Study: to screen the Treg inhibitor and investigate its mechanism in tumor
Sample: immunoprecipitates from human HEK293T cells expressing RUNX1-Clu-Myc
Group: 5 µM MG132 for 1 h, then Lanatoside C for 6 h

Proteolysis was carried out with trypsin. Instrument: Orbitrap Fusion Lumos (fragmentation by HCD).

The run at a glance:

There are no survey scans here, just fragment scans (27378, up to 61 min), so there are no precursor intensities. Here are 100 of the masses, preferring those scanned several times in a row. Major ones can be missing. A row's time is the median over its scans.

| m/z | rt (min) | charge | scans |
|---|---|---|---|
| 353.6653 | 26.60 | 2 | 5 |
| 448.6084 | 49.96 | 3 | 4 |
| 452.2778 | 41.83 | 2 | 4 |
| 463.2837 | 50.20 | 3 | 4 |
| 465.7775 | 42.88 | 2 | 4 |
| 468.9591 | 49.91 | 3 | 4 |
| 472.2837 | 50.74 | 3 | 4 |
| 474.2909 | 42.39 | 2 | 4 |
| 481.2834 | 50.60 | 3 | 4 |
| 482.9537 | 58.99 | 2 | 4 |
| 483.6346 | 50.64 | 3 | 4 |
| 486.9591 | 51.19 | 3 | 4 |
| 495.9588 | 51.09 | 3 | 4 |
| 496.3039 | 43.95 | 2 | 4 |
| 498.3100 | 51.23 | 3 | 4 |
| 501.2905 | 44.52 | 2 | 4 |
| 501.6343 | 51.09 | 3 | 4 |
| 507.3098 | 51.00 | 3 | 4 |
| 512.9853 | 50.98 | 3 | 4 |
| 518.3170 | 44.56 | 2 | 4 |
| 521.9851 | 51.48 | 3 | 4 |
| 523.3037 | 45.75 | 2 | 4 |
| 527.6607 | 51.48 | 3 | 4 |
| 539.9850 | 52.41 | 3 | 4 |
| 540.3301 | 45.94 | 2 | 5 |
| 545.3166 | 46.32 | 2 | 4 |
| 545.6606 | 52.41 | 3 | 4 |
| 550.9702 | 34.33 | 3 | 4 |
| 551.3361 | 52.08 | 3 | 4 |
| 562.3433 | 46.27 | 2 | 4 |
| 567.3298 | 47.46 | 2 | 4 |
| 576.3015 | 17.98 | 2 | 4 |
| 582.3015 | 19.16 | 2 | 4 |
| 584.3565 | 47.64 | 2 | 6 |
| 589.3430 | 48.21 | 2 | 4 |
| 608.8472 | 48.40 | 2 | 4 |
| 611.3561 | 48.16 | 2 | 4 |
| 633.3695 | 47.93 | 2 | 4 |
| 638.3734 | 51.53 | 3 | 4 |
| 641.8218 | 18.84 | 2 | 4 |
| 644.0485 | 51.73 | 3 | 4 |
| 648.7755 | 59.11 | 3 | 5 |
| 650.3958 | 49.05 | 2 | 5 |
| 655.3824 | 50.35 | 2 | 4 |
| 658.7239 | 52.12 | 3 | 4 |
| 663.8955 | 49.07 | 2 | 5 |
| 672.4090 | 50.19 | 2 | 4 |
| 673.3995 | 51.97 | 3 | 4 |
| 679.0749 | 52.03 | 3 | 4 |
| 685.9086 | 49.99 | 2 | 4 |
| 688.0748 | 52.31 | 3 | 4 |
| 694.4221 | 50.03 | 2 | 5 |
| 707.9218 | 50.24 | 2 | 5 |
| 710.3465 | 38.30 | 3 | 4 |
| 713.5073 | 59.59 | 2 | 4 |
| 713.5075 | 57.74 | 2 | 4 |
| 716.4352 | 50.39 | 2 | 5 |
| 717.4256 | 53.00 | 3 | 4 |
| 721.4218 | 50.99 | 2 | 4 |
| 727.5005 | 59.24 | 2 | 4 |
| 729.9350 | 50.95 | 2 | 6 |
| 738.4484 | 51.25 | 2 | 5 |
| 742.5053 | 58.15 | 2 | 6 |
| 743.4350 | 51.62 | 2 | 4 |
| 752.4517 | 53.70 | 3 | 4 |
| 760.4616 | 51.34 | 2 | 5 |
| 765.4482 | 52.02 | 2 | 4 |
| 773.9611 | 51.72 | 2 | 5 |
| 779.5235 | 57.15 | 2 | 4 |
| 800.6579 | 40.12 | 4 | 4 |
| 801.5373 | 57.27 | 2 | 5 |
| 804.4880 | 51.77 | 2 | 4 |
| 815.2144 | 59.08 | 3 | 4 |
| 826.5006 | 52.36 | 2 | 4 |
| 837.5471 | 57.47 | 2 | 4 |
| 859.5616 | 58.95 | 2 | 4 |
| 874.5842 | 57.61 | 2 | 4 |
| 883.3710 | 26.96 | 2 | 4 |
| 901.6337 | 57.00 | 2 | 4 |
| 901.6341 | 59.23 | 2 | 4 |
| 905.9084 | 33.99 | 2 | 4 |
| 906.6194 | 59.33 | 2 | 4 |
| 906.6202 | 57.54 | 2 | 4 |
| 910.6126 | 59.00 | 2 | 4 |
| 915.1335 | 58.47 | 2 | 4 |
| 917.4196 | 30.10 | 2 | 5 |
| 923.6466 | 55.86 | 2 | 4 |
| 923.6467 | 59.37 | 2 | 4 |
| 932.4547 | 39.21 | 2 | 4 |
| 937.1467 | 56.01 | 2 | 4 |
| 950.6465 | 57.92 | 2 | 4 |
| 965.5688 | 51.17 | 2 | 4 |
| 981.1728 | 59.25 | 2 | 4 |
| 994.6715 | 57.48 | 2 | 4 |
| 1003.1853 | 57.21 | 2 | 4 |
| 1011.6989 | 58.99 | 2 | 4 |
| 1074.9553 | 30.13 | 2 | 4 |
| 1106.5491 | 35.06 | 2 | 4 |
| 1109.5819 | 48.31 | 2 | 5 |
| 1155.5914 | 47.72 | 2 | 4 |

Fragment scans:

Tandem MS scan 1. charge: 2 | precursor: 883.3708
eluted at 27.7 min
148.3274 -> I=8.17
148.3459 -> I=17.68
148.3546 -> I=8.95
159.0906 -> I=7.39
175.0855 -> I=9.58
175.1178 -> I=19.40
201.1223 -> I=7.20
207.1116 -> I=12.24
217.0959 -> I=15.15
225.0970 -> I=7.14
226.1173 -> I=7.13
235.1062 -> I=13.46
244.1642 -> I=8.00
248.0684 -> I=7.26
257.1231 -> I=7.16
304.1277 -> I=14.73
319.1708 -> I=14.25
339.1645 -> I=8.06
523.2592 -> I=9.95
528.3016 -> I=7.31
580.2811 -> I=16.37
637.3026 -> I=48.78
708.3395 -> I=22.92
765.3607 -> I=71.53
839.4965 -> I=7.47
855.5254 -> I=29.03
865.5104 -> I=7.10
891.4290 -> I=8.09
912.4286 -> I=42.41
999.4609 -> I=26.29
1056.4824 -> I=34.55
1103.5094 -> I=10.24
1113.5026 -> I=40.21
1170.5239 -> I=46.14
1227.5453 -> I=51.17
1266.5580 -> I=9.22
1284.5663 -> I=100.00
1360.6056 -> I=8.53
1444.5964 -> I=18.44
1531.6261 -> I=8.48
Peak assignments: 175.1178 (y1 +R), 319.1708 (y3 +GS), 523.2592 (y5 +GF), 580.2811 (y6 +G), 637.3026 (y7 +G), 708.3395 (y8 +A), 765.3607 (y9 +G), 912.4286 (y10 +F), 999.4609 (y11 +S), 1056.4824 (y12 +G), 1113.5026 (y13 +G), 1170.5239 (y14 +G), 1227.5453 (y15 +G), 1284.5663 (y16 +G), 1444.5964 (y17 +C[+57.0215]), 1531.6261 (y18 +S), 235.1062 (b2 +FS), 1266.5580 (y16-H2O), 217.0959 (b2-H2O), 304.1277 (b3-H2O), 207.1116 (a2), 248.0684 (SC[+57.0215] internal)
Best candidate: FSSC[+57.0215]GGGGGSFGAGGGFGSR (0.99)
From: Keratin, type II cytoskeletal 1 (KRT1, P04264) (or a close relative), a common contaminant

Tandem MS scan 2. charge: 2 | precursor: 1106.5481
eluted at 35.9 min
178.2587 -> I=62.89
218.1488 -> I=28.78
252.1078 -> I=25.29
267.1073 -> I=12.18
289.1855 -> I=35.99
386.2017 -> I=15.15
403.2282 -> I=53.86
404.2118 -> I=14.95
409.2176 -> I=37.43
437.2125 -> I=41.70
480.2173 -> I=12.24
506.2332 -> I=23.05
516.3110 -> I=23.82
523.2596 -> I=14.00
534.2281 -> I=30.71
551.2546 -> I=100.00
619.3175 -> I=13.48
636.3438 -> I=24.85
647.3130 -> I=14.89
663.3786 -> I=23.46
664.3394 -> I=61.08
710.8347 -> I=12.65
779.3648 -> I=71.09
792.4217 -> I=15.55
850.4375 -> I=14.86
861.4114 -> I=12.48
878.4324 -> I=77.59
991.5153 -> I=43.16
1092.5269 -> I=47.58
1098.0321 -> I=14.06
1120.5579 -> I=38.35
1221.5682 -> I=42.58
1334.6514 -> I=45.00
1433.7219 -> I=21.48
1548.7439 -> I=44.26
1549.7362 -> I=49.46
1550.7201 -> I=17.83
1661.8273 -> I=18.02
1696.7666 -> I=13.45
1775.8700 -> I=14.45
Peak assignments: 218.1488 (y2 +AK), 289.1855 (y3 +A), 403.2282 (y4 +N), 516.3110 (y5 +I), 663.3786 (y6 +F), 792.4217 (y7 +Q[+0.9840]), 1092.5269 (y10 +GNE), 1221.5682 (y11 +E), 1334.6514 (y12 +L), 1433.7219 (y13 +V), 1548.7439 (y14 +D), 1661.8273 (y15 +I), 1775.8700 (y16 +N), 437.2125 (b4), 551.2546 (b5 +N), 664.3394 (b6 +I), 779.3648 (b7 +D), 878.4324 (b8 +V), 991.5153 (b9 +L), 1120.5579 (b10 +E), 710.8347 (b13^2 +GNE), 1696.7666 (b15 +Q[+0.9840]F), 386.2017 (y4-NH3), 534.2281 (b5-NH3), 647.3130 (b6-NH3), 861.4114 (b8-NH3), 409.2176 (a4), 523.2596 (a5), 636.3438 (a6), 850.4375 (a8), 1098.0321 (parent-NH3^2), 252.1078 (HN internal), 267.1073 (EH internal), 480.2173 (HNID internal), 1549.7362 (y14+i)
Best candidate: LGEHNIDVLEGNEQ[+0.9840]FINAAK (0.98)
From: Trypsin (P00761, Sus scrofa), a common contaminant

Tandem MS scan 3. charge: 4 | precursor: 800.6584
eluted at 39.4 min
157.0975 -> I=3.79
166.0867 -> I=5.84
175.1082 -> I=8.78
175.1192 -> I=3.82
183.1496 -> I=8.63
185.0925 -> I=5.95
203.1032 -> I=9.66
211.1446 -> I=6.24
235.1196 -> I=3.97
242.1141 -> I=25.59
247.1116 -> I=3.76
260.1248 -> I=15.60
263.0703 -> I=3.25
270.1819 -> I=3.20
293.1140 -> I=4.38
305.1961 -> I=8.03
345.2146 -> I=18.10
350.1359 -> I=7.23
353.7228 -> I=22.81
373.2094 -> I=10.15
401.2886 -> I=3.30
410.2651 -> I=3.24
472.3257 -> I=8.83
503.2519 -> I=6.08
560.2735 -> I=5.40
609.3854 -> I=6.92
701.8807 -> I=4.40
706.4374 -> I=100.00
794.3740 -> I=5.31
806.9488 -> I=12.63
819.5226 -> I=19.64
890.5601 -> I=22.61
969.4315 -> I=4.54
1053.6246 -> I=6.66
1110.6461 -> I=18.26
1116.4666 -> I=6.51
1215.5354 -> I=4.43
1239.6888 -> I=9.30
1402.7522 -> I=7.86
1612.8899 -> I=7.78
Peak assignments: 175.1192 (y1 +R), 401.2886 (y3 +IL), 472.3257 (y4 +A), 609.3854 (y5 +H), 305.1961 (y5^2), 706.4374 (y6 +P), 353.7228 (y6^2), 819.5226 (y7 +L), 410.2651 (y7^2), 890.5601 (y8 +A), 1053.6246 (y9 +Y), 1110.6461 (y10 +G), 1239.6888 (y11 +E), 1402.7522 (y12 +Y), 701.8807 (y12^2), 1612.8899 (y14 +PI), 806.9488 (y14^2), 203.1032 (b2 +TT), 260.1248 (b3 +G), 373.2094 (b4 +I), 794.3740 (b16^2), 185.0925 (b2-H2O), 242.1141 (b3-H2O), 175.1082 (a2), 345.2146 (a4), 157.0975 (GV internal), 183.1496 (PI-CO internal), 211.1446 (PI internal), 235.1196 (PH internal), 247.1116 (VM[+15.9949] internal), 263.0703 (M[+15.9949]D internal), 270.1819 (GIV internal), 293.1140 (YE internal), 350.1359 (YEG internal), 503.2519 (PIYE internal), 560.2735 (PIYEG internal)
Best candidate: TTGIVM[+15.9949]DSGDGVTHTVPIYEGYALPHAILR (0.99)
From: Actin, cytoplasmic 2 (ACTG1, P63261) (or a close relative)

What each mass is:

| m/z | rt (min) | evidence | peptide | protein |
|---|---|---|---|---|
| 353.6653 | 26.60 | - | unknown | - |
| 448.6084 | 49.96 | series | probably a PEG-type polymer or detergent, in a series with steps of C2H4O | - |
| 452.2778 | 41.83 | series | probably a PEG-type polymer or detergent, in a series with steps of C2H4O | - |
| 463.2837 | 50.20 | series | probably a PEG-type polymer or detergent, in a series with steps of C2H4O | - |
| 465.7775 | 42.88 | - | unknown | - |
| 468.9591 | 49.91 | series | probably a PEG-type polymer or detergent, in a series with steps of C2H4O | - |
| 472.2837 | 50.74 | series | probably a PEG-type polymer or detergent, in a series with steps of C2H4O | - |
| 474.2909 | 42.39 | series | probably a PEG-type polymer or detergent, in a series with steps of C2H4O | - |
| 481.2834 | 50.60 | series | probably a PEG-type polymer or detergent, in a series with steps of C2H4O | - |
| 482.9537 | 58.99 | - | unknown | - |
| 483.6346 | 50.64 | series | probably a PEG-type polymer or detergent, in a series with steps of C2H4O | - |
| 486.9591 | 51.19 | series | probably a PEG-type polymer or detergent, in a series with steps of C2H4O | - |
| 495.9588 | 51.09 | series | probably a PEG-type polymer or detergent, in a series with steps of C2H4O | - |
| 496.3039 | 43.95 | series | probably a PEG-type polymer or detergent, in a series with steps of C2H4O | - |
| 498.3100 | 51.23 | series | probably a PEG-type polymer or detergent, in a series with steps of C2H4O | - |
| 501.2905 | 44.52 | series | probably a PEG-type polymer or detergent, in a series with steps of C2H4O | - |
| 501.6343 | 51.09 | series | probably a PEG-type polymer or detergent, in a series with steps of C2H4O | - |
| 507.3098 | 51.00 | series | probably a PEG-type polymer or detergent, in a series with steps of C2H4O | - |
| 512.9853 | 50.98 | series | probably a PEG-type polymer or detergent, in a series with steps of C2H4O | - |
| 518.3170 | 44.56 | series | probably a PEG-type polymer or detergent, in a series with steps of C2H4O | - |
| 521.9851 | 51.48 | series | probably a PEG-type polymer or detergent, in a series with steps of C2H4O | - |
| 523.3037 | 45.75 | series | probably a PEG-type polymer or detergent, in a series with steps of C2H4O | - |
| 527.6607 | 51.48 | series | probably a PEG-type polymer or detergent, in a series with steps of C2H4O | - |
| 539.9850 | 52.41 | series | probably a PEG-type polymer or detergent, in a series with steps of C2H4O | - |
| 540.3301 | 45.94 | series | probably a PEG-type polymer or detergent, in a series with steps of C2H4O | - |
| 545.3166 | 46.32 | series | probably a PEG-type polymer or detergent, in a series with steps of C2H4O | - |
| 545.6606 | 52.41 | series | probably a PEG-type polymer or detergent, in a series with steps of C2H4O | - |
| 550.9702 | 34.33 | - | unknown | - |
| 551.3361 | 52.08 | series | probably a PEG-type polymer or detergent, in a series with steps of C2H4O | - |
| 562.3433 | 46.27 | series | probably a PEG-type polymer or detergent, in a series with steps of C2H4O | - |
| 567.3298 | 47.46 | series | probably a PEG-type polymer or detergent, in a series with steps of C2H4O | - |
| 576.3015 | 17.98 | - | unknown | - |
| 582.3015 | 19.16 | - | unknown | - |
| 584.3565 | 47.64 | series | probably a PEG-type polymer or detergent, in a series with steps of C2H4O | - |
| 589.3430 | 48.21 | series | probably a PEG-type polymer or detergent, in a series with steps of C2H4O | - |
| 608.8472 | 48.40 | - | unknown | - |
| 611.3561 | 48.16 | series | probably a PEG-type polymer or detergent, in a series with steps of C2H4O | - |
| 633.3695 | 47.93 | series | probably a PEG-type polymer or detergent, in a series with steps of C2H4O | - |
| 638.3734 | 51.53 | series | probably a PEG-type polymer or detergent, in a series with steps of C2H4O | - |
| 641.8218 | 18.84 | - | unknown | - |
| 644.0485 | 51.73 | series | probably a PEG-type polymer or detergent, in a series with steps of C2H4O | - |
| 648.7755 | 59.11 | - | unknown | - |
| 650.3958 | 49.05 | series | probably a PEG-type polymer or detergent, in a series with steps of C2H4O | - |
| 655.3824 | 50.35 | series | probably a PEG-type polymer or detergent, in a series with steps of C2H4O | - |
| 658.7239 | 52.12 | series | probably a PEG-type polymer or detergent, in a series with steps of C2H4O | - |
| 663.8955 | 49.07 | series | probably a PEG-type polymer or detergent, in a series with steps of C2H4O | - |
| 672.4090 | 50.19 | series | probably a PEG-type polymer or detergent, in a series with steps of C2H4O | - |
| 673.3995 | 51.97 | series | probably a PEG-type polymer or detergent, in a series with steps of C2H4O | - |
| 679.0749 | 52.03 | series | probably a PEG-type polymer or detergent, in a series with steps of C2H4O | - |
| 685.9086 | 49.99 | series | probably a PEG-type polymer or detergent, in a series with steps of C2H4O | - |
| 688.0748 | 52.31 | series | probably a PEG-type polymer or detergent, in a series with steps of C2H4O | - |
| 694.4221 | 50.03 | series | probably a PEG-type polymer or detergent, in a series with steps of C2H4O | - |
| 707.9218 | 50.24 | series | probably a PEG-type polymer or detergent, in a series with steps of C2H4O | - |
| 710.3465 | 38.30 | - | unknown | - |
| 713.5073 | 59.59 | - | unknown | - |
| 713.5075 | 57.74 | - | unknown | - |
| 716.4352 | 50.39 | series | probably a PEG-type polymer or detergent, in a series with steps of C2H4O | - |
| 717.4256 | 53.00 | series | probably a PEG-type polymer or detergent, in a series with steps of C2H4O | - |
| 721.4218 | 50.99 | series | probably a PEG-type polymer or detergent, in a series with steps of C2H4O | - |
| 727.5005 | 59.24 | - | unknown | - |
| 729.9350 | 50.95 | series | probably a PEG-type polymer or detergent, in a series with steps of C2H4O | - |
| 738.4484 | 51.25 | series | probably a PEG-type polymer or detergent, in a series with steps of C2H4O | - |
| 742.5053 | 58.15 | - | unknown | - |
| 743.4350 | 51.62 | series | probably a PEG-type polymer or detergent, in a series with steps of C2H4O | - |
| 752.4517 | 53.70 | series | probably a PEG-type polymer or detergent, in a series with steps of C2H4O | - |
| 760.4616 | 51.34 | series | probably a PEG-type polymer or detergent, in a series with steps of C2H4O | - |
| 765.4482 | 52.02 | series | probably a PEG-type polymer or detergent, in a series with steps of C2H4O | - |
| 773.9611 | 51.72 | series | probably a PEG-type polymer or detergent, in a series with steps of C2H4O | - |
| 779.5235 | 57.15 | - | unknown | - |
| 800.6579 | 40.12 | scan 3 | TTGIVM[+15.9949]DSGDGVTHTVPIYEGYALPHAILR | ACTG1 (or a close relative) |
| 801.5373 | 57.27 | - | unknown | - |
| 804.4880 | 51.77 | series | probably a PEG-type polymer or detergent, in a series with steps of C2H4O | - |
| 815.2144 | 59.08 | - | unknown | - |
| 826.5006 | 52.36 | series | probably a PEG-type polymer or detergent, in a series with steps of C2H4O | - |
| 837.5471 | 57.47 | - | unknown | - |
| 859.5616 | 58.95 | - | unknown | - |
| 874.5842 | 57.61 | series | probably a PEG-type polymer or detergent, in a series with steps of C2H4O | - |
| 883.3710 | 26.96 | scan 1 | FSSC[+57.0215]GGGGGSFGAGGGFGSR | KRT1 (or a close relative), a contaminant |
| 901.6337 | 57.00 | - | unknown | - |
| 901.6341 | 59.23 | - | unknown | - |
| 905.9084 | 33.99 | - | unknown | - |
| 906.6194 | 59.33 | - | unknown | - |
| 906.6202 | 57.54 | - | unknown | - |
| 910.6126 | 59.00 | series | probably a PEG-type polymer or detergent, in a series with steps of C2H4O | - |
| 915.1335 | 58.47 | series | probably a PEG-type polymer or detergent, in a series with steps of C2H4O | - |
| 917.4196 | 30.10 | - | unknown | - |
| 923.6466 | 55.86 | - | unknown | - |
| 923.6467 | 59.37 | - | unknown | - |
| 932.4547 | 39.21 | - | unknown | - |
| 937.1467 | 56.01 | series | probably a PEG-type polymer or detergent, in a series with steps of C2H4O | - |
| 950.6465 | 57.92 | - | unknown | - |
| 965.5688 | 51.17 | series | probably a PEG-type polymer or detergent, in a series with steps of C2H4O | - |
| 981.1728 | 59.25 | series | probably a PEG-type polymer or detergent, in a series with steps of C2H4O | - |
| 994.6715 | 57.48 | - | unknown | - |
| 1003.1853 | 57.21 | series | probably a PEG-type polymer or detergent, in a series with steps of C2H4O | - |
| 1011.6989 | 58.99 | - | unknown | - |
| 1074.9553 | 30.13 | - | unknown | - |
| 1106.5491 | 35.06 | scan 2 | LGEHNIDVLEGNEQ[+0.9840]FINAAK | Trypsin (P00761) of Sus scrofa, a contaminant |
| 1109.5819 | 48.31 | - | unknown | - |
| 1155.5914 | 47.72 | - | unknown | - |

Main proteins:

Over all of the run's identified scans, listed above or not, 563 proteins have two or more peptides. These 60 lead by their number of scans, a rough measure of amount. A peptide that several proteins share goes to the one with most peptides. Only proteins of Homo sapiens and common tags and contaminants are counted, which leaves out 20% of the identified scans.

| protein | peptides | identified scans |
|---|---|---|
| Myosin-9 (MYH9, P35579) | 207 | 531 |
| Myosin-10 (MYH10, P35580) | 147 | 320 |
| Actin, cytoplasmic 2 (ACTG1, P63261) | 63 | 277 |
| Keratin, type II cytoskeletal 1 (KRT1, P04264), a common contaminant | 60 | 127 |
| Trypsin (P00761, Sus scrofa), a common contaminant | 26 | 115 |
| Vimentin (VIM, P08670) | 50 | 109 |
| Myosin-14 (MYH14, Q7Z406) | 77 | 102 |
| Unconventional myosin-VI (MYO6, Q9UM54) | 61 | 99 |
| Unconventional myosin-Ic (MYO1C, O00159) | 64 | 97 |
| Keratin, type I cytoskeletal 10 (KRT10, P13645), a common contaminant | 42 | 89 |
| Drebrin (DBN1, Q16643) | 40 | 88 |
| Keratin, type I cytoskeletal 9 (KRT9, P35527), a common contaminant | 41 | 87 |
| Unconventional myosin-Id (MYO1D, O94832) | 59 | 86 |
| Unconventional myosin-Ib (MYO1B, O43795) | 54 | 82 |
| Albumin (ALB, P02769, Bos taurus), a common contaminant | 44 | 69 |
| Angiomotin (AMOT, Q4VCS5) | 42 | 63 |
| Myosin phosphatase Rho-interacting protein (MPRIP, Q6WCQ1) | 38 | 63 |
| Keratin, type II cytoskeletal 2 epidermal (KRT2, P35908), a common contaminant | 42 | 62 |
| Runt-related transcription factor 1 (RUNX1, Q01196) | 29 | 60 |
| Tubulin beta-4B chain (TUBB4B, P68371) | 28 | 59 |
| Alpha-S1-casein (CSN1S1, P02662, Bos taurus), a common contaminant | 23 | 59 |
| Cytospin-A (SPECC1L, Q69YQ0) | 41 | 56 |
| Heat shock 70 kDa protein 1A (HSPA1A, P0DMV8) | 35 | 53 |
| Ankycorbin (RAI14, Q9P0K7) | 41 | 51 |
| Heat shock protein HSP 90-beta (HSP90AB1, P08238) | 32 | 47 |
| Unconventional myosin-XVIIIa (MYO18A, Q92614) | 39 | 46 |
| Gelsolin (GSN, P06396) | 24 | 43 |
| Alpha-S2-casein (CSN1S2, P02663, Bos taurus), a common contaminant | 17 | 43 |
| LIM domain and actin-binding protein 1 (LIMA1, Q9UHB6) | 30 | 42 |
| Tubulin alpha-1B chain (TUBA1B, P68363) (or a close relative) | 19 | 42 |
| 60 kDa heat shock protein, mitochondrial (HSPD1, P10809) | 29 | 41 |
| Heat shock cognate 71 kDa protein (HSPA8, P11142) | 27 | 40 |
| Elongation factor 1-alpha 1 (EEF1A1, P68104) (or a close relative) | 20 | 39 |
| Poly [ADP-ribose] polymerase 1 (PARP1, P09874) | 27 | 36 |
| Alpha-actinin-4 (ACTN4, O43707) | 26 | 34 |
| Isoform 2 of Tropomyosin alpha-3 chain (TPM3, P06753-2) | 19 | 34 |
| Kappa-casein (CSN3, P02668, Bos taurus), a common contaminant | 9 | 34 |
| Keratin, type I cytoskeletal 14 (KRT14, P02533), a common contaminant | 21 | 31 |
| Myosin regulatory light chain 12A (MYL12A, P19105) (or a close relative) | 12 | 30 |
| Copine-8 (CPNE8, Q86YQ8) | 21 | 29 |
| Large ribosomal subunit protein uL4 (RPL4, P36578) | 20 | 29 |
| Ubiquitin-ribosomal protein eL40 fusion protein (UBA52, P62987) (or a close relative) | 9 | 29 |
| Immunoglobulin heavy constant mu (IGHM, P01871) | 3 | 29 |
| E3 ubiquitin-protein ligase CHIP (STUB1, Q9UNE7) | 18 | 28 |
| Supervillin (SVIL, O95425) | 25 | 27 |
| Keratin, type II cytoskeletal 6A (KRT6A, P02538), a common contaminant | 22 | 27 |
| Tropomyosin alpha-4 chain (TPM4, P67936) | 21 | 27 |
| Neurabin-2 (PPP1R9B, Q96SB3) | 21 | 26 |
| Elongation factor 2 (EEF2, P13639) | 20 | 25 |
| ADP/ATP translocase 2 (SLC25A5, P05141) | 19 | 25 |
| Lamin-B1 (LMNB1, P20700) | 21 | 24 |
| X-ray repair cross-complementing protein 6 (XRCC6, P12956) | 20 | 24 |
| Clathrin heavy chain 1 (CLTC, Q00610) | 20 | 23 |
| Beta-lactoglobulin (LGB, P02754, Bos taurus), a common contaminant | 11 | 23 |
| ATP synthase F(1) complex subunit alpha, mitochondrial (ATP5F1A, P25705) | 19 | 22 |
| Small ribosomal subunit protein eS1 (RPS3A, P61247) | 15 | 22 |
| Tropomodulin-3 (TMOD3, Q9NYL9) | 15 | 22 |
| Probable ATP-dependent RNA helicase DDX5 (DDX5, P17844) | 18 | 21 |
| Protein phosphatase 1 regulatory subunit 12A (PPP1R12A, O14974) | 16 | 21 |
| Nucleophosmin (NPM1, P06748) | 10 | 21 |